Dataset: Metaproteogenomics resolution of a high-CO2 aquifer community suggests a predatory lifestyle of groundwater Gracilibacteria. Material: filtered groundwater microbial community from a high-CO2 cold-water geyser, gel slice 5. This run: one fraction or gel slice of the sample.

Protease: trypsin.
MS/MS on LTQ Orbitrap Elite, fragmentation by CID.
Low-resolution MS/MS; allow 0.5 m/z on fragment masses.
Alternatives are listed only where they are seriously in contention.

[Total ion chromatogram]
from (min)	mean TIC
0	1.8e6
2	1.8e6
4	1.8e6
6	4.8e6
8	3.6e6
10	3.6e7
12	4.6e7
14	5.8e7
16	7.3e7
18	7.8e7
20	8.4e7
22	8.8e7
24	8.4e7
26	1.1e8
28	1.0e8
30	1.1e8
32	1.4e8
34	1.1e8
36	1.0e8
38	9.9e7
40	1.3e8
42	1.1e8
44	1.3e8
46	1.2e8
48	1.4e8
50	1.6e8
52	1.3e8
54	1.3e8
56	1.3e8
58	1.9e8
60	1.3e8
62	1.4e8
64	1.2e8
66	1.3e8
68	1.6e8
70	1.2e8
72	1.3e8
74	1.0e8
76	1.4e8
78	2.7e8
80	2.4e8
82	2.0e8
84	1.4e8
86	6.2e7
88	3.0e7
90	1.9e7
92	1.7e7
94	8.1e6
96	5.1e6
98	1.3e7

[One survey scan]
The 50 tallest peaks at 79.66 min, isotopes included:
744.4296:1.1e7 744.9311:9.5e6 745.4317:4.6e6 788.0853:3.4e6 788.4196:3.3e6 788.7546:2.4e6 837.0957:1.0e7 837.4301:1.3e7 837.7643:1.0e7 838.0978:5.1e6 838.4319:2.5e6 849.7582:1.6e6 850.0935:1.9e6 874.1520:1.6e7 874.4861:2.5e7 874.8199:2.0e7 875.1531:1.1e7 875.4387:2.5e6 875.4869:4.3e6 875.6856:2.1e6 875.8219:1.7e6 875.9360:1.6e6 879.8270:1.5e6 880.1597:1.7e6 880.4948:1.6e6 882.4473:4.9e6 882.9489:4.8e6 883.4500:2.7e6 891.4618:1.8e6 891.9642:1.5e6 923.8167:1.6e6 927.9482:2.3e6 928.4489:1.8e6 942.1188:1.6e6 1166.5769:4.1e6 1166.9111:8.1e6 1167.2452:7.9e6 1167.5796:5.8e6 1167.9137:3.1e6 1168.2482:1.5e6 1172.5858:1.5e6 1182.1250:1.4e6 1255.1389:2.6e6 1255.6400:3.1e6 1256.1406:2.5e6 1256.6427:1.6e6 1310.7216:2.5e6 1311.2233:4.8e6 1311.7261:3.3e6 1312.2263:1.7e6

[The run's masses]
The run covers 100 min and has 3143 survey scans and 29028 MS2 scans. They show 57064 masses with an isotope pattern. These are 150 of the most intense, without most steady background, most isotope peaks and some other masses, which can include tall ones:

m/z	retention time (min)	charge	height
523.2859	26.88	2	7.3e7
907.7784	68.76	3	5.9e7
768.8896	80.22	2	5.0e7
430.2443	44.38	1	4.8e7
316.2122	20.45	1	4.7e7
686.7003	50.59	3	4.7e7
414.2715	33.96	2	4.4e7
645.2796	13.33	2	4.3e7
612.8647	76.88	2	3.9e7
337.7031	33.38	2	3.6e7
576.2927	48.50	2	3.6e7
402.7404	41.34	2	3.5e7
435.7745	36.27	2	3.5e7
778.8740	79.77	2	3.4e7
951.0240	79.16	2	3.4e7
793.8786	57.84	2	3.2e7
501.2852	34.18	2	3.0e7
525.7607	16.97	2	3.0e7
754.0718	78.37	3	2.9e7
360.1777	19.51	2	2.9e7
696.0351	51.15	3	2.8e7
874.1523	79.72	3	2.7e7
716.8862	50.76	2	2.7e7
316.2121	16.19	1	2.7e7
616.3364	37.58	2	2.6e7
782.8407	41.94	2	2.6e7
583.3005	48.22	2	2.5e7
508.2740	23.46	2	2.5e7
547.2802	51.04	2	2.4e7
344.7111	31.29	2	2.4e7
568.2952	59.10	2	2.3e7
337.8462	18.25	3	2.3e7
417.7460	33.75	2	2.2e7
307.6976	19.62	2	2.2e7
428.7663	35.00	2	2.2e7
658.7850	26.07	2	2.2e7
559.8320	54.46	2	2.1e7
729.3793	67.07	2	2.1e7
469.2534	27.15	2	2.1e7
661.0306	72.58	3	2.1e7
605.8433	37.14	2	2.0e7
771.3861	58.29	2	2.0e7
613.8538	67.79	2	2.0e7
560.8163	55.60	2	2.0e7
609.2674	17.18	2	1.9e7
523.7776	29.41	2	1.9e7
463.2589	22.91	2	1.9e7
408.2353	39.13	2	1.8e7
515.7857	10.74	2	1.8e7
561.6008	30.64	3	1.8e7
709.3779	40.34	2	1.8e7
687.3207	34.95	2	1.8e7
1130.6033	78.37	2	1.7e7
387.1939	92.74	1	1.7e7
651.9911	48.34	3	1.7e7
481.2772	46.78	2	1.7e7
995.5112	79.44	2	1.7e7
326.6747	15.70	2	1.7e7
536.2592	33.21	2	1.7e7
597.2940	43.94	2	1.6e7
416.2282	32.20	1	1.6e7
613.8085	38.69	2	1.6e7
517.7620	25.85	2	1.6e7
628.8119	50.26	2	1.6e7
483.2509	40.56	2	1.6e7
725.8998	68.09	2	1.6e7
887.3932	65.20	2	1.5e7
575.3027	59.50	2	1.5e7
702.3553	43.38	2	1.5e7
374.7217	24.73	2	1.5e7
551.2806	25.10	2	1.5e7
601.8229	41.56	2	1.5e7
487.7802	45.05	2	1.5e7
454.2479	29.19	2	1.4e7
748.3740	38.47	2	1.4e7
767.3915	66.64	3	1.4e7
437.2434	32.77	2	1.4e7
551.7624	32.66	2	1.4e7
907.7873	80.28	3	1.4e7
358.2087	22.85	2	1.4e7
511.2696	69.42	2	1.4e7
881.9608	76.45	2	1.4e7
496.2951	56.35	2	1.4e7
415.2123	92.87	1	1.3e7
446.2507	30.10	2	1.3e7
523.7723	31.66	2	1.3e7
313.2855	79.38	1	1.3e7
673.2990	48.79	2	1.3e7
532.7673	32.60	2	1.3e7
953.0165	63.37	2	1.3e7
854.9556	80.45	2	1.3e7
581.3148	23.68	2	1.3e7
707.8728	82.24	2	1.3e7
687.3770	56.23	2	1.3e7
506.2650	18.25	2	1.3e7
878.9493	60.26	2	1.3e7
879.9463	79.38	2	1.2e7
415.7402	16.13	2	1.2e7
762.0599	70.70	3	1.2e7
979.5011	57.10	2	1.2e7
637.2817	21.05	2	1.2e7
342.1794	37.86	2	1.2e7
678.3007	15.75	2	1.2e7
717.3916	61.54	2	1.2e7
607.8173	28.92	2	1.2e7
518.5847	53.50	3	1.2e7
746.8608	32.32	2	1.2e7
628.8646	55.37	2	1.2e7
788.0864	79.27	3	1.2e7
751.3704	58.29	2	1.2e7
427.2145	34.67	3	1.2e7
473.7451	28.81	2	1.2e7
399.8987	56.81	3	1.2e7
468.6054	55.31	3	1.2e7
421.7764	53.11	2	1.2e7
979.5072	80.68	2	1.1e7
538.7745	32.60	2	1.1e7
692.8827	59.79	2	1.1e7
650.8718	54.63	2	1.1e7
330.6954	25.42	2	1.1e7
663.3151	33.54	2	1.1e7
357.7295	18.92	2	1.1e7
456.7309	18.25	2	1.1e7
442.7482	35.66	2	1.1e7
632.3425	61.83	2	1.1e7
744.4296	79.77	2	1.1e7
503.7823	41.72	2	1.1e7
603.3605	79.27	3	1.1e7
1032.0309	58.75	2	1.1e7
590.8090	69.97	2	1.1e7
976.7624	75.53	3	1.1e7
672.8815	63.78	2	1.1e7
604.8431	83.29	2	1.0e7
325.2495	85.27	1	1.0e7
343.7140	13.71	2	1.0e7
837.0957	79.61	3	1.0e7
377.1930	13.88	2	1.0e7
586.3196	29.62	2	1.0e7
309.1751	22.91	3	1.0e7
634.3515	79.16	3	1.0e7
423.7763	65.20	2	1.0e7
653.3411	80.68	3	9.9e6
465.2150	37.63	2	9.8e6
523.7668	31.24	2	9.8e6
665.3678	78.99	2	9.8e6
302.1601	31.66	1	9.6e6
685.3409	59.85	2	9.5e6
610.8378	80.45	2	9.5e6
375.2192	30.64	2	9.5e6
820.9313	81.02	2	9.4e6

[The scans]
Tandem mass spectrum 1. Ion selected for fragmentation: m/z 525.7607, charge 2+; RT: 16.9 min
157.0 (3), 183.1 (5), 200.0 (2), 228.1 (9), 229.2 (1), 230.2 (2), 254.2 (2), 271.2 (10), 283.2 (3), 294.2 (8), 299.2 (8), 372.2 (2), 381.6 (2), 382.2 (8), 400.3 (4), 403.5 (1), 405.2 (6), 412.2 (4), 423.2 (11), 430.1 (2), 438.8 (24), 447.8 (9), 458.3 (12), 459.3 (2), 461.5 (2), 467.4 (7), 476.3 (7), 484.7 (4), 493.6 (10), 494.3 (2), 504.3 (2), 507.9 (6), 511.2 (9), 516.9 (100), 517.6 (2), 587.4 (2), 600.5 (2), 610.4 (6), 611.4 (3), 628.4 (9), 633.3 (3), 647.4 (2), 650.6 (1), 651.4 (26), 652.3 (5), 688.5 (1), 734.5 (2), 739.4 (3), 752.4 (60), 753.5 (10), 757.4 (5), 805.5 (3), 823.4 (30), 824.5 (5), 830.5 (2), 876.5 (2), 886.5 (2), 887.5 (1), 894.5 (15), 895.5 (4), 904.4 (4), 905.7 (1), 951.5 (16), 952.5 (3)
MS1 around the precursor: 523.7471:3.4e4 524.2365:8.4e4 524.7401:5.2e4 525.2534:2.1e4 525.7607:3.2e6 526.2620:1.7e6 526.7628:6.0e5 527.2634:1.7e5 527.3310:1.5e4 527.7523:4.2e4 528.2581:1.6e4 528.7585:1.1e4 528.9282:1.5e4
Proposed peptides:
#1 VGAATEVEM(+15.99)K - 99%
Fragment annotation:
b(2): 157.0
b(3): 228.1
a(4): 271.2
y(2): 294.2
b(4): 299.2
b(5)-H2O: 382.2
b(5): 400.3
y(3)-H2O: 405.2
y(7) 2+: 412.2
y(3): 423.2
y(8)-H2O 2+: 438.8
y(8) 2+: 447.8
y(9) 2+: 476.3
y(4)-H2O: 504.3
b(6)-H2O: 511.2
precursor-H2O 2+: 516.9
b(7)-H2O: 610.4
b(7): 628.4
y(5)-H2O: 633.3
y(5): 651.4
y(5) iso1: 652.3
b(8)-H2O: 739.4
y(6): 752.4
y(6) iso1: 753.5
b(8): 757.4
y(7)-H2O: 805.5
y(7): 823.4
y(7) iso1: 824.5
y(8): 894.5
y(8) iso1: 895.5
b(9): 904.4
y(9): 951.5
y(9) iso1: 952.5

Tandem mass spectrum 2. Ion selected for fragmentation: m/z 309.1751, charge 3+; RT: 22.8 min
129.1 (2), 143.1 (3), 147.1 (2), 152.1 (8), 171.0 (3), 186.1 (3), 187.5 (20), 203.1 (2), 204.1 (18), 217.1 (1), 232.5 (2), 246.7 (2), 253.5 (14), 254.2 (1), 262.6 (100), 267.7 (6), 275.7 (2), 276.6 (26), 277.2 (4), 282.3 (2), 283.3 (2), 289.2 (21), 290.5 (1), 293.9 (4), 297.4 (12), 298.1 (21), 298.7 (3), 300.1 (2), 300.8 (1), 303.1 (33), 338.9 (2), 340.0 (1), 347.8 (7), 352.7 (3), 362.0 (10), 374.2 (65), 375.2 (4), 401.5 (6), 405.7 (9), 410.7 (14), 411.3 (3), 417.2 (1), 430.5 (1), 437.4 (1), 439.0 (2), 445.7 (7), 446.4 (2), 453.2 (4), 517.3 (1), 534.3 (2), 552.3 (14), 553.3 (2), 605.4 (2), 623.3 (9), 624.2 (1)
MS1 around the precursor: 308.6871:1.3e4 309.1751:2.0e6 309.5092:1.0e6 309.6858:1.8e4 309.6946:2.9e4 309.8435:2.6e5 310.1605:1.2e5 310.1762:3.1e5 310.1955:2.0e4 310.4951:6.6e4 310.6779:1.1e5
Proposed peptides:
#1 DSHLVAVGK - 99%
Fragment annotation:
y(1)-H2O: 129.1
y(3) 2+: 152.1
y(2)-H2O: 186.1
y(4) 2+: 187.5
y(2): 204.1
b(5)-H2O 2+: 267.7
b(5) 2+: 276.6
y(6) 2+: 293.9
y(3): 303.1
b(7) 2+ or y(7) 2+: 362.0
y(4): 374.2
y(4) iso1: 375.2
y(8) 2+: 405.7
b(4): 453.2
b(5): 552.3
b(5) iso1: 553.3
b(6): 623.3
b(6) iso1: 624.2

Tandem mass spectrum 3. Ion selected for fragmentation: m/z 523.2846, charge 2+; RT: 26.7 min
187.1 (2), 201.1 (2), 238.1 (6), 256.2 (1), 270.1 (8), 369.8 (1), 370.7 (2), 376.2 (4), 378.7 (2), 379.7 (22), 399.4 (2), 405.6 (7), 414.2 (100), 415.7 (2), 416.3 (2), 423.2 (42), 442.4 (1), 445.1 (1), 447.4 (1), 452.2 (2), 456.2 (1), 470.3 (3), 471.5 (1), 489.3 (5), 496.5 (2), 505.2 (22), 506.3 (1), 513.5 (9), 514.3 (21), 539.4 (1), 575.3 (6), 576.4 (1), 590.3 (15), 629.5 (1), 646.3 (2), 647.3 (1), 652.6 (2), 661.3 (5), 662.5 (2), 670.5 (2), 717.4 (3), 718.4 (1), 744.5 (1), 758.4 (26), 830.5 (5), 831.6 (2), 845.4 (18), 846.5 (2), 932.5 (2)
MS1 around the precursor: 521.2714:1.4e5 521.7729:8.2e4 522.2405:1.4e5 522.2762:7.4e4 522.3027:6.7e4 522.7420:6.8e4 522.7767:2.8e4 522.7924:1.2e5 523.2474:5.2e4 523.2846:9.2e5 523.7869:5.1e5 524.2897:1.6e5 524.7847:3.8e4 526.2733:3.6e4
Proposed peptides:
#1 LSSPATLNSR - 99%
Fragment annotation:
b(2): 201.1
b(3)-H2O: 270.1
y(3): 376.2
y(7) 2+: 379.7
y(8)-H2O 2+: 414.2
y(8) 2+: 423.2
y(4): 489.3
precursor-H2O 2+: 514.3
y(5): 590.3
y(6): 661.3
y(6) iso1: 662.5
y(7): 758.4
y(8): 845.4
y(8) iso1: 846.5
y(9): 932.5

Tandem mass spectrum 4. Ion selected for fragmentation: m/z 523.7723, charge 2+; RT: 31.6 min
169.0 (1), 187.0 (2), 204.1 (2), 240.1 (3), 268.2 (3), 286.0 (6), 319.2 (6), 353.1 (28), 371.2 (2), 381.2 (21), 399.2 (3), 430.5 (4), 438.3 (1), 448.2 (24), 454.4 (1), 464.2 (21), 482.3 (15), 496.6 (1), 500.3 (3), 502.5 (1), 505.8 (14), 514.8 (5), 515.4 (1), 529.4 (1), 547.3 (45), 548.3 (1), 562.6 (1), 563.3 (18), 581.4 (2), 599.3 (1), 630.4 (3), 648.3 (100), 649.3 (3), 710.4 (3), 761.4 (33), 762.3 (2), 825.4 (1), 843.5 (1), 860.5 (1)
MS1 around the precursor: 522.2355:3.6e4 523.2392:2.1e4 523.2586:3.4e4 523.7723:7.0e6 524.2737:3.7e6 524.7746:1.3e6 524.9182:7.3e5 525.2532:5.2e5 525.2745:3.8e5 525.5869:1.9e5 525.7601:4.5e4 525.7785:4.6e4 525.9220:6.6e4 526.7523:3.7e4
Proposed peptides:
#1 EGVITVEDGK - 99%
Fragment annotation:
y(2): 204.1
b(3)-H2O: 268.2
b(3): 286.0
y(3): 319.2
b(4)-H2O: 381.2
b(4): 399.2
y(4): 448.2
b(5)-H2O: 482.3
b(5): 500.3
precursor-H2O 2+: 514.8
y(5): 547.3
y(5) iso1: 548.3
b(6)-H2O: 581.4
b(6): 599.3
y(6)-H2O: 630.4
y(6): 648.3
y(6) iso1: 649.3
b(7)-H2O: 710.4
y(7): 761.4
y(7) iso1: 762.3

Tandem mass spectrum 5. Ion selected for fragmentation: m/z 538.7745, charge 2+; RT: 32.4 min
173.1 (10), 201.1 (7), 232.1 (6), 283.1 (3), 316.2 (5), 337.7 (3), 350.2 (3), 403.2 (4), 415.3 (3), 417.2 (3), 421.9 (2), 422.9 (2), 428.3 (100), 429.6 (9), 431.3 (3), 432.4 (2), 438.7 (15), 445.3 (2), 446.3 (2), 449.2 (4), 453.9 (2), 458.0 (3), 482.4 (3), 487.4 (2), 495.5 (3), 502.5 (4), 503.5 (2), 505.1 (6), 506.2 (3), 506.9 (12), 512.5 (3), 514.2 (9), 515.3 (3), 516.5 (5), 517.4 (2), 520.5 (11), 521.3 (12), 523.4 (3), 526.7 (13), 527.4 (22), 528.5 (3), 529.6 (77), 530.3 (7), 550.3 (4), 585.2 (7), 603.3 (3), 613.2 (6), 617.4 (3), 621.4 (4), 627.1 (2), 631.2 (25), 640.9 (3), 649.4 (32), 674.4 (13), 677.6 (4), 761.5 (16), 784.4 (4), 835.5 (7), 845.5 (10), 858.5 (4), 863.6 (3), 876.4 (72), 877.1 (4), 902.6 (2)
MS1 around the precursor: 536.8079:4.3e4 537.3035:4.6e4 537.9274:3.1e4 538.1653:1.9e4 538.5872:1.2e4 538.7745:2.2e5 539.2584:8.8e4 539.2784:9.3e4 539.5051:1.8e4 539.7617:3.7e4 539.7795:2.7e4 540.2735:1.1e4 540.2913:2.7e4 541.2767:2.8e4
Proposed peptides:
#1 SIDSM(+15.99)VPVGR - 99%
Fragment annotation:
a(2): 173.1
b(2): 201.1
y(2): 232.1
b(3): 316.2
b(4): 403.2
y(4): 428.3
y(8) 2+: 438.7
y(5): 527.4
y(5) iso1: 528.5
precursor-H2O 2+: 529.6
b(5): 550.3
b(6)-H2O: 631.2
b(6): 649.4
y(6): 674.4
y(7): 761.5
b(8): 845.5
y(8)-H2O: 858.5
y(8): 876.4
b(9): 902.6

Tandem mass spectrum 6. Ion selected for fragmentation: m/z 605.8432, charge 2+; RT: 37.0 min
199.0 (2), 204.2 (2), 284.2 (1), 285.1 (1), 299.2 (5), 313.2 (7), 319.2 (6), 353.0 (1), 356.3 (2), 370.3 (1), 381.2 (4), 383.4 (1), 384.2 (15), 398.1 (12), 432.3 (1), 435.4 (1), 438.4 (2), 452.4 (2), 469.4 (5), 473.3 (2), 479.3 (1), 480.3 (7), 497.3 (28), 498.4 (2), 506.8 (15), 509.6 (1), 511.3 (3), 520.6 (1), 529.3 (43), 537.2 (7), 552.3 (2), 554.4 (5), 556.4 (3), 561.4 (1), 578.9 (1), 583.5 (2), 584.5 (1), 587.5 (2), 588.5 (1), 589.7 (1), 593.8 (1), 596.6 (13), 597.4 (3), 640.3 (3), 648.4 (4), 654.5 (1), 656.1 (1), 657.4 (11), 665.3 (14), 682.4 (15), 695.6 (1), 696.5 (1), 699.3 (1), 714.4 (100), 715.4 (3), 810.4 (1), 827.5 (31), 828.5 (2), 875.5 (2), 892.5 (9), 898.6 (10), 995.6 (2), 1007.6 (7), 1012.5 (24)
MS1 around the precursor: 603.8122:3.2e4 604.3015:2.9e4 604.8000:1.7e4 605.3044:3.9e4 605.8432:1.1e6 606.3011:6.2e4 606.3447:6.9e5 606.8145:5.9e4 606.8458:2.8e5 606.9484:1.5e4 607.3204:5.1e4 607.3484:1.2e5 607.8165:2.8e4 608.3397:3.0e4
Proposed peptides:
#1 VVNALGQPIDGK - 99%
Fragment annotation:
b(2): 199.0
y(2): 204.2
b(3): 313.2
y(3): 319.2
a(4): 356.3
b(4): 384.2
a(5): 469.4
b(5)-NH3: 480.3
b(5): 497.3
b(5) iso1: 498.4
y(10) 2+: 506.8
y(5)-H2O: 511.3
y(5): 529.3
b(6): 554.4
y(11) 2+: 556.4
precursor-H2O 2+: 596.6
y(6)-NH3: 640.3
y(6): 657.4
b(7)-NH3: 665.3
b(7): 682.4
y(7): 714.4
y(7) iso1: 715.4
y(8): 827.5
y(8) iso1: 828.5
b(9): 892.5
y(9): 898.6
b(10): 1007.6
y(10): 1012.5

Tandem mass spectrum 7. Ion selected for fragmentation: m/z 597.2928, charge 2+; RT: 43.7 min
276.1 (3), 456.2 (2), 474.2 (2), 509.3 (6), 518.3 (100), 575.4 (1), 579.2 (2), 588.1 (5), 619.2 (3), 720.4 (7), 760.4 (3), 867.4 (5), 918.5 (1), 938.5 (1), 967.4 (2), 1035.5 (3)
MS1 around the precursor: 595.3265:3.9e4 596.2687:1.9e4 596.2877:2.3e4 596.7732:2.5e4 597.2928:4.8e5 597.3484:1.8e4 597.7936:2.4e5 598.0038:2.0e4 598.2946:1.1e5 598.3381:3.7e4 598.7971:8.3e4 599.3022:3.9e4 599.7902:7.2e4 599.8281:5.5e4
Proposed peptides:
#1 SAPAFTDLDTR - 99%
Fragment annotation:
y(2): 276.1
b(5)-H2O: 456.2
b(5): 474.2
y(9)-H2O 2+: 509.3
y(9) 2+: 518.3
b(6): 575.4
y(5): 619.2
y(6): 720.4
y(7): 867.4
b(9): 918.5
y(8): 938.5
y(9): 1035.5

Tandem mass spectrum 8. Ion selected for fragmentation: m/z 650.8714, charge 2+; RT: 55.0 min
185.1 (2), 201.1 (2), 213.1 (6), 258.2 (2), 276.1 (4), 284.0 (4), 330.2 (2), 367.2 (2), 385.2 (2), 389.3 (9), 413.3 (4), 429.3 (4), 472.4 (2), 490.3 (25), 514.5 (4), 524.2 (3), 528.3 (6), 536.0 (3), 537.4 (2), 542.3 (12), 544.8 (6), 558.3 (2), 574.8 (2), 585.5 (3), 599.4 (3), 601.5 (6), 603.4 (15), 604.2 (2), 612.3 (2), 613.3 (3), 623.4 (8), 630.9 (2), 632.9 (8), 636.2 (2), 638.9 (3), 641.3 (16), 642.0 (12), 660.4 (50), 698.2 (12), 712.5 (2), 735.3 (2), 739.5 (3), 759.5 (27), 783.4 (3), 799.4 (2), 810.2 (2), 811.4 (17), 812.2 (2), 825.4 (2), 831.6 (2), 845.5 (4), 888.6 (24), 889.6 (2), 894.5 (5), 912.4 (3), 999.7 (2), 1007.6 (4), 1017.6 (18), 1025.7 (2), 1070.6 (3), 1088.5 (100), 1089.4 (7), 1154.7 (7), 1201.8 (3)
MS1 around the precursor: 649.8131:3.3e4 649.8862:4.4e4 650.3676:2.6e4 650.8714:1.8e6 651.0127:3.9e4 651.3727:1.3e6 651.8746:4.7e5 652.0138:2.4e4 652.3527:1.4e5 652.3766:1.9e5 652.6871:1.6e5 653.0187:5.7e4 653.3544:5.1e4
Proposed peptides:
#1 VIAEEVGLTLEK - 99%
Fragment annotation:
a(2): 185.1
b(2): 213.1
y(2)-H2O: 258.2
y(2): 276.1
a(4): 385.2
y(3): 389.3
b(4): 413.3
y(4): 490.3
b(5)-H2O: 524.2
b(5): 542.3
y(10) 2+: 544.8
y(11) 2+: 601.5
y(5): 603.4
a(6): 613.3
b(6)-H2O: 623.4
b(6): 641.3
precursor-H2O 2+: 642.0
y(6): 660.4
b(7): 698.2
y(7): 759.5
b(8): 811.4
y(8): 888.6
y(8) iso1: 889.6
b(9)-H2O: 894.5
b(9): 912.4
b(10)-H2O: 1007.6
y(9): 1017.6
b(10): 1025.7
y(10)-H2O: 1070.6
y(10): 1088.5
y(10) iso1: 1089.4
b(11): 1154.7
y(11): 1201.8

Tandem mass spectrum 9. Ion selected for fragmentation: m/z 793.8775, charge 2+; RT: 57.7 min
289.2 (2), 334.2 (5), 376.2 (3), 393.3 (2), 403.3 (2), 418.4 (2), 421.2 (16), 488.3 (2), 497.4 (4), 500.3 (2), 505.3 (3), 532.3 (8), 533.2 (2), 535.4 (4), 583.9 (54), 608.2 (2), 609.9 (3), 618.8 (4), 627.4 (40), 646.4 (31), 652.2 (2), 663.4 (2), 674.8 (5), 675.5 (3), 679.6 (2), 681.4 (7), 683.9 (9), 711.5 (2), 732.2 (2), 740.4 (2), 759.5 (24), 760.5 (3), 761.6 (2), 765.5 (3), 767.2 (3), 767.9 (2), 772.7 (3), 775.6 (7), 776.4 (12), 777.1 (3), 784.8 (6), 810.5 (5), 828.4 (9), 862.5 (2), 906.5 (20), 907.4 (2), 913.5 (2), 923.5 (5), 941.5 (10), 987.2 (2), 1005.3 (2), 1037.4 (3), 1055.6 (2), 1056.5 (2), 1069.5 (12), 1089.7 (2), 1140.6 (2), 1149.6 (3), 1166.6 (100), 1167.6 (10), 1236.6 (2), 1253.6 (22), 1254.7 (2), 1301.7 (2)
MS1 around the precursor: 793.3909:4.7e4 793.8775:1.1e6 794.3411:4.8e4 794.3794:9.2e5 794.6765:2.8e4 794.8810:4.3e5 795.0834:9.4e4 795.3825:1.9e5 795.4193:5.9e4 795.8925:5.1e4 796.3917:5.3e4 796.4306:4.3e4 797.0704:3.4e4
Proposed peptides:
#1 GYLSPYFINNQDR - 90%
Fragment annotation:
b(3): 334.2
a(4): 393.3
b(4)-H2O: 403.3
b(4): 421.2
b(5)-H2O: 500.3
y(4): 532.3
y(4) iso1: 533.2
y(8) 2+: 535.4
y(9) 2+: 583.9
y(10) 2+: 627.4
y(5): 646.4
b(6)-H2O: 663.4
y(11)-H2O 2+: 674.8
b(6): 681.4
y(11) 2+: 683.9
y(6): 759.5
y(6) iso1: 760.5
y(12) 2+: 765.5
b(7)-H2O: 810.5
b(7): 828.4
y(7): 906.5
y(7) iso1: 907.4
a(8): 913.5
b(8)-H2O: 923.5
b(8): 941.5
b(9): 1055.6
y(8): 1069.5
y(9)-NH3: 1149.6
y(9): 1166.6
y(9) iso1: 1167.6
y(10)-NH3: 1236.6
y(10): 1253.6
y(10) iso1: 1254.7

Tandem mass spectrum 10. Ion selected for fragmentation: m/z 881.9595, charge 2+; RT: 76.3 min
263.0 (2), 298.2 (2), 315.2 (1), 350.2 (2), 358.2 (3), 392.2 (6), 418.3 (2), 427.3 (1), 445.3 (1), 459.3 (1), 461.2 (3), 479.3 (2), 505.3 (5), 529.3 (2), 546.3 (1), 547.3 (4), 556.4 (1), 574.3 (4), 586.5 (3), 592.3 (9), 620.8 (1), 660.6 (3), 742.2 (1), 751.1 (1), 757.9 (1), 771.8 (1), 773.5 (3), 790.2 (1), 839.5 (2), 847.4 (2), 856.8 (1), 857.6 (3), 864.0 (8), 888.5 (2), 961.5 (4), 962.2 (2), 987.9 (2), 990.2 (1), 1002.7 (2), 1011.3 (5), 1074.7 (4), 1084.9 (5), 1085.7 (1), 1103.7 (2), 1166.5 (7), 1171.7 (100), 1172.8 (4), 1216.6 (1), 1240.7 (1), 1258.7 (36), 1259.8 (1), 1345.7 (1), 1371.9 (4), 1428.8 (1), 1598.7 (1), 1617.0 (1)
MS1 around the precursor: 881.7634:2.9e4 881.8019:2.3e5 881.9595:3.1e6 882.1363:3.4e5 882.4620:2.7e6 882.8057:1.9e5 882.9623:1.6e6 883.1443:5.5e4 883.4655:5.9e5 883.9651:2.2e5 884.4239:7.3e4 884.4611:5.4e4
Proposed peptides:
#1 FDELSPSVDLLETGIK - 99%
Fragment annotation:
b(3): 392.2
y(4): 418.3
b(4): 505.3
y(5): 547.3
b(5)-H2O: 574.3
y(11) 2+: 586.5
b(5): 592.3
y(6): 660.6
y(7): 773.5
b(8)-H2O: 857.6
y(8): 888.5
y(10): 1074.7
y(11): 1171.7
y(11) iso1: 1172.8
b(11): 1216.6
y(12): 1258.7
y(12) iso1: 1259.8
b(12): 1345.7
y(13): 1371.9
b(13)-H2O: 1428.8

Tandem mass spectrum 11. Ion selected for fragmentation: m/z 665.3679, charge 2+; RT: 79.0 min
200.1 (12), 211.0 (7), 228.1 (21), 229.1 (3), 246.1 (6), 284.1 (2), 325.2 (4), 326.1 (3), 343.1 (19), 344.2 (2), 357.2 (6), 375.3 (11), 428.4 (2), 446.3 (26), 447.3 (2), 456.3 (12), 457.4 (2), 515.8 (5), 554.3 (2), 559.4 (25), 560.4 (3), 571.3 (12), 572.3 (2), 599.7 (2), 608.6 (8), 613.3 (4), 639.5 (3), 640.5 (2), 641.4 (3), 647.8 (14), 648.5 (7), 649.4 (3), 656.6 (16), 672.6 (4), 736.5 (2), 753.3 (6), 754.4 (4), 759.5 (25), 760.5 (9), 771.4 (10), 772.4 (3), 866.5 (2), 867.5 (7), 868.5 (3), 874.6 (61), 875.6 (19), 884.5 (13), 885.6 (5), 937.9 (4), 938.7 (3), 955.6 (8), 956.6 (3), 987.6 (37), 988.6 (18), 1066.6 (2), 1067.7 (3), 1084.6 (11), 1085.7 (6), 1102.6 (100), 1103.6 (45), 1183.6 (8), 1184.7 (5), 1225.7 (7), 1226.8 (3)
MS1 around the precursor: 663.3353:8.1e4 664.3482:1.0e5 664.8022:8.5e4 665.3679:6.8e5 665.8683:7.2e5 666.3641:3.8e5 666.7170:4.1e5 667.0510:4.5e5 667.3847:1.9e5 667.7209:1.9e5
Proposed peptides:
#1 NLDLDSIIAEVK - 99%
Fragment annotation:
a(2): 200.1
b(2): 228.1
y(2): 246.1
b(3)-H2O: 325.2
b(3): 343.1
y(3)-H2O: 357.2
y(3): 375.3
y(4): 446.3
y(4) iso1: 447.3
b(4): 456.3
b(4) iso1: 457.4
b(5)-NH3: 554.3
y(5): 559.4
y(5) iso1: 560.4
b(5): 571.3
b(5) iso1: 572.3
y(11) 2+: 608.6
b(6)-NH3: 641.4
precursor-H2O 2+: 656.6
y(6): 672.6
b(7)-H2O: 753.3
y(7): 759.5
y(7) iso1: 760.5
b(7): 771.4
b(7) iso1: 772.4
b(8)-H2O: 866.5
b(8)-NH3: 867.5
b(8)-NH3 iso1: 868.5
y(8): 874.6
y(8) iso1: 875.6
b(8): 884.5
b(8) iso1: 885.6
b(9): 955.6
b(9) iso1: 956.6
y(9): 987.6
y(9) iso1: 988.6
b(10)-H2O: 1066.6
b(10)-NH3: 1067.7
b(10): 1084.6
y(10): 1102.6
y(10) iso1: 1103.6
b(11): 1183.6
b(11) iso1: 1184.7

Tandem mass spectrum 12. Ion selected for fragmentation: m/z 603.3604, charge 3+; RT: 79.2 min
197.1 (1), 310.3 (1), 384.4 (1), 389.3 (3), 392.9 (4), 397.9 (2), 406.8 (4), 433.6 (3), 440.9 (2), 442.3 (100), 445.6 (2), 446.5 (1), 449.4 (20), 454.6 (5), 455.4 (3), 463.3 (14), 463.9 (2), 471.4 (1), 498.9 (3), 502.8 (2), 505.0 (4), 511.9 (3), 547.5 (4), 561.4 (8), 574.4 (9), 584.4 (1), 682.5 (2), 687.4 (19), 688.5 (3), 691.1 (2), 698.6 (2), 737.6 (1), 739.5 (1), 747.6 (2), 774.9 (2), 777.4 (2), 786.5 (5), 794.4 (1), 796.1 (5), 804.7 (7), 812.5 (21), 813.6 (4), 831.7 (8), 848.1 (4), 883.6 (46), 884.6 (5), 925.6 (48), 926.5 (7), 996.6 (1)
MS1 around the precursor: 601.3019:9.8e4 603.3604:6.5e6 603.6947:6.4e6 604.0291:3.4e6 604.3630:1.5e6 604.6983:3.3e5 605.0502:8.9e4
Proposed peptides:
#1 ISNIRDLLPVLEQVAK - 99%
Fragment annotation:
b(7) 2+: 406.8
y(8) 2+: 442.3
b(8) 2+: 463.3
b(9)-H2O 2+: 502.8
b(9) 2+: 511.9
b(10) 2+: 561.4
y(5): 574.4
y(6): 687.4
y(6) iso1: 688.5
y(13) 2+: 747.6
y(7): 786.5
y(14) 2+: 804.7
b(7): 812.5
b(7) iso1: 813.6
b(15) 2+: 831.7
y(15) 2+: 848.1
y(8): 883.6
y(8) iso1: 884.6
b(8): 925.6
b(8) iso1: 926.5
y(9): 996.6

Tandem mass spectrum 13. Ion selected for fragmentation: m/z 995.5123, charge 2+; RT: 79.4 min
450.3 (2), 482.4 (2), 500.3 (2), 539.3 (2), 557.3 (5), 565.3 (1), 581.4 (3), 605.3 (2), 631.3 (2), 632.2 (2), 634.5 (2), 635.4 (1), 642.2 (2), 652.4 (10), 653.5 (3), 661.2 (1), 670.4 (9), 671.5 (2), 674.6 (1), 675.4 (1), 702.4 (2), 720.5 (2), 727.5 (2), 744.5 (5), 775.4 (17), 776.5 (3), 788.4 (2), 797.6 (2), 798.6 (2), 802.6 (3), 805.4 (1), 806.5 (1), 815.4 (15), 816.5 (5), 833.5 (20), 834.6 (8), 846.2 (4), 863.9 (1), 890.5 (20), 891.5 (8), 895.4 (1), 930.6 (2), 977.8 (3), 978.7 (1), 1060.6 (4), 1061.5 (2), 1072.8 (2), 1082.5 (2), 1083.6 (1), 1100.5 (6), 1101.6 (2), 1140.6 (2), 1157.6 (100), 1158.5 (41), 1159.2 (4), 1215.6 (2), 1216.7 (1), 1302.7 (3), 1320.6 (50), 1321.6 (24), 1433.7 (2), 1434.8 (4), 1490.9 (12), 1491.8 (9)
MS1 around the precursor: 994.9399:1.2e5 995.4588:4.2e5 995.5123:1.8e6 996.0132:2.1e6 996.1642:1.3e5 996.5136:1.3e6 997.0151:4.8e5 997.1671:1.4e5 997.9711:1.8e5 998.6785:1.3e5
Proposed peptides:
#1 DIASLGIYPAVDPLDSTSR - 99%
Fragment annotation:
y(4): 450.3
b(6): 557.3
y(5): 565.3
b(7)-H2O: 652.4
b(7)-H2O iso1: 653.5
b(7): 670.4
b(7) iso1: 671.5
y(7): 775.4
y(7) iso1: 776.5
y(15) 2+: 802.6
b(8)-H2O: 815.4
b(8)-H2O iso1: 816.5
b(8): 833.5
b(8) iso1: 834.6
y(16) 2+: 846.2
y(8): 890.5
y(8) iso1: 891.5
b(9): 930.6
y(10): 1060.6
y(10) iso1: 1061.5
b(11)-H2O: 1082.5
b(11)-H2O iso1: 1083.6
b(11): 1100.5
b(11) iso1: 1101.6
y(11): 1157.6
y(11) iso1: 1158.5
b(12): 1215.6
b(12) iso1: 1216.7
y(12)-H2O: 1302.7
y(12): 1320.6
y(12) iso1: 1321.6
y(14): 1490.9
y(14) iso1: 1491.8

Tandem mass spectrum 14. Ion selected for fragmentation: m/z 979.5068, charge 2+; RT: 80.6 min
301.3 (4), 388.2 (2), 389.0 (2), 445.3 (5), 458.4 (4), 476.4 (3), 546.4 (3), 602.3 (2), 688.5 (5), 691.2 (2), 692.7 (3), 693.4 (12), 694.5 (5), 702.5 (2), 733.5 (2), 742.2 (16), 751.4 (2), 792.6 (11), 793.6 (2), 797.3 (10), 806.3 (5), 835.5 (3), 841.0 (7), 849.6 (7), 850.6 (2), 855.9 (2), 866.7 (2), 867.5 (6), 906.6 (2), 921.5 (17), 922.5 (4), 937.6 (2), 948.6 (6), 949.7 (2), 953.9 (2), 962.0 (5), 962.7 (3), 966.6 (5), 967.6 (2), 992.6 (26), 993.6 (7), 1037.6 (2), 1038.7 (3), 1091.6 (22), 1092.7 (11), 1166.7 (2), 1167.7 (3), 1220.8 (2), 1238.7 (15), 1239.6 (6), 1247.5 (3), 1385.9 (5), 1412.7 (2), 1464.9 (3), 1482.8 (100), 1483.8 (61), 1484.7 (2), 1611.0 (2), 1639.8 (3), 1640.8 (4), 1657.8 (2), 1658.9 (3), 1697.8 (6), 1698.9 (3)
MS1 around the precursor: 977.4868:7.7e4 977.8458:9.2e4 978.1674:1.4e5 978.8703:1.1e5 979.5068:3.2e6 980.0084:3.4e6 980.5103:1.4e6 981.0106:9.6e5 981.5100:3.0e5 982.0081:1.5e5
Proposed peptides:
#1 FLSQPFFVAEVFTGSPGK - 99%
Fragment annotation:
y(3): 301.3
y(4): 388.2
y(5): 445.3
b(4)-H2O: 458.4
b(4): 476.4
y(7): 693.4
y(7) iso1: 694.5
b(6)-H2O: 702.5
y(14) 2+: 742.2
y(8): 792.6
y(8) iso1: 793.6
y(15)-H2O 2+: 797.3
b(7): 867.5
y(9): 921.5
y(9) iso1: 922.5
b(8)-H2O: 948.6
b(8)-H2O iso1: 949.7
b(8): 966.6
b(8) iso1: 967.6
y(10): 992.6
y(10) iso1: 993.6
b(9): 1037.6
y(11): 1091.6
y(11) iso1: 1092.7
b(10): 1166.7
y(12)-H2O: 1220.8
y(12): 1238.7
y(12) iso1: 1239.6
y(13): 1385.9
b(12): 1412.7
y(14)-H2O: 1464.9
y(14): 1482.8
y(14) iso1: 1483.8
b(15)-H2O: 1639.8
b(15)-NH3: 1640.8
b(15): 1657.8
y(16): 1697.8
y(16) iso1: 1698.9

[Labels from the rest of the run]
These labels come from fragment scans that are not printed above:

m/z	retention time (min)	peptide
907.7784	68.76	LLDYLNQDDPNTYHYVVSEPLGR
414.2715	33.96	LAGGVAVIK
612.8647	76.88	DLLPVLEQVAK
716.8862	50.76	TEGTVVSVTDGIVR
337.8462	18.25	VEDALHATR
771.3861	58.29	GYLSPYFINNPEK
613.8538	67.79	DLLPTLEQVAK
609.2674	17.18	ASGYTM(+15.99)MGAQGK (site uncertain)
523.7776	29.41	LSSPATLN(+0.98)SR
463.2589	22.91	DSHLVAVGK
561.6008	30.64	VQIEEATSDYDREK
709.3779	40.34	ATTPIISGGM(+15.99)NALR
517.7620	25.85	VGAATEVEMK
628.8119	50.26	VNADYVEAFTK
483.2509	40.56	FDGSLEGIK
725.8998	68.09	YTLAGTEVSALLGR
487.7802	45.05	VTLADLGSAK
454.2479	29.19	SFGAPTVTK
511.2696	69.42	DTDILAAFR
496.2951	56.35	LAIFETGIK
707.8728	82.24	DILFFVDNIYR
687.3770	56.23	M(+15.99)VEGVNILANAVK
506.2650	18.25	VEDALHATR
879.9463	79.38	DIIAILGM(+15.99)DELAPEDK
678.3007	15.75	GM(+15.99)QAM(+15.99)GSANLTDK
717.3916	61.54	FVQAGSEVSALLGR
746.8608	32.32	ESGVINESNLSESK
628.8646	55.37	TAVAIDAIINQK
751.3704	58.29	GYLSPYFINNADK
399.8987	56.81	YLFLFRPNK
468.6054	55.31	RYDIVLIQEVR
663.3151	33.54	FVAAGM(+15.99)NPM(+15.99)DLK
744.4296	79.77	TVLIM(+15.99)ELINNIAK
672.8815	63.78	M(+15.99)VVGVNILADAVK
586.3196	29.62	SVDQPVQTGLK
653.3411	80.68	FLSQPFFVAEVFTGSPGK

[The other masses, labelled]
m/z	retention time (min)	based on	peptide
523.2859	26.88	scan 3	LSSPATLNSR
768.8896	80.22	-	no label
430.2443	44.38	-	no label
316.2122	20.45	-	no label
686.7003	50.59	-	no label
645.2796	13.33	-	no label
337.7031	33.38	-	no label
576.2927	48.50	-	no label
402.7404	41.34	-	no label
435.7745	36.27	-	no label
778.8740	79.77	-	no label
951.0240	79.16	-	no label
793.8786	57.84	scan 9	GYLSPYFINNQDR
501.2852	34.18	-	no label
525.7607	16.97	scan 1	VGAATEVEM(+15.99)K
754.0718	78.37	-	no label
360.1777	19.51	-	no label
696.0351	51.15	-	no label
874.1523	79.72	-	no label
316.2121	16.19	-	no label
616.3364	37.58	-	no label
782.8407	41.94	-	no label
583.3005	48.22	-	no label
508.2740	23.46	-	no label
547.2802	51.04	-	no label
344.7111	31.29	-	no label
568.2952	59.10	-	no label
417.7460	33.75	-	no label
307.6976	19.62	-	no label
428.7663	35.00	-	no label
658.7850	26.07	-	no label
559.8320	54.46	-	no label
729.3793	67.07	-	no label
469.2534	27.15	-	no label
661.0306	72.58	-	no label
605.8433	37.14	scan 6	VVNALGQPIDGK
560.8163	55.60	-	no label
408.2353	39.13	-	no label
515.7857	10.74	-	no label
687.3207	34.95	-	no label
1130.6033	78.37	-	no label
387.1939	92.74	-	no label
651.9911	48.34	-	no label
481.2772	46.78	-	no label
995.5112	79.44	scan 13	DIASLGIYPAVDPLDSTSR
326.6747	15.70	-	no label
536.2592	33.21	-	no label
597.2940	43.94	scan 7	SAPAFTDLDTR
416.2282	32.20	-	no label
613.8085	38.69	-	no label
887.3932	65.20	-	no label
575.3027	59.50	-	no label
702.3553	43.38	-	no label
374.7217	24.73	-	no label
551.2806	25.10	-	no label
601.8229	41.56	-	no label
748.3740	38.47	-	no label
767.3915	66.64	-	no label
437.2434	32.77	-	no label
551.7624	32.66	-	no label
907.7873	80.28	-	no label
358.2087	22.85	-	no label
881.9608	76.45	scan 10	FDELSPSVDLLETGIK
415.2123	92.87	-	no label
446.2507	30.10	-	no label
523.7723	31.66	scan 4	EGVITVEDGK
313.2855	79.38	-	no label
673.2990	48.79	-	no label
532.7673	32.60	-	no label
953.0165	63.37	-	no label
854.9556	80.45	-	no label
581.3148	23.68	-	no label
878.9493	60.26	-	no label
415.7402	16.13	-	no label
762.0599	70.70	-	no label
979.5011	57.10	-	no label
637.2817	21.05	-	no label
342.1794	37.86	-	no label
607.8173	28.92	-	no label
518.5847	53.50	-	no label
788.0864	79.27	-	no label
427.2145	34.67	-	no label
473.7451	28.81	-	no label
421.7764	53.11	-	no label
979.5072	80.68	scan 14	FLSQPFFVAEVFTGSPGK
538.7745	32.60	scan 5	SIDSM(+15.99)VPVGR
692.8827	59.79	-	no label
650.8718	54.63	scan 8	VIAEEVGLTLEK
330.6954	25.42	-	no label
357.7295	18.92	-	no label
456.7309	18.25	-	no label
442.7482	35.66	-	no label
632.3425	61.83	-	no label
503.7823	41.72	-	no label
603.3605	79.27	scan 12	ISNIRDLLPVLEQVAK
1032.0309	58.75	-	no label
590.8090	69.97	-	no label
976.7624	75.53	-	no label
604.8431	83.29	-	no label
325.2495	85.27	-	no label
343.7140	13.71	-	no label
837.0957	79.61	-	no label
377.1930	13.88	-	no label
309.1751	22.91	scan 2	DSHLVAVGK
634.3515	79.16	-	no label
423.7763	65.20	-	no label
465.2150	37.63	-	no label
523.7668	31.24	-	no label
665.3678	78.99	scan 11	NLDLDSIIAEVK
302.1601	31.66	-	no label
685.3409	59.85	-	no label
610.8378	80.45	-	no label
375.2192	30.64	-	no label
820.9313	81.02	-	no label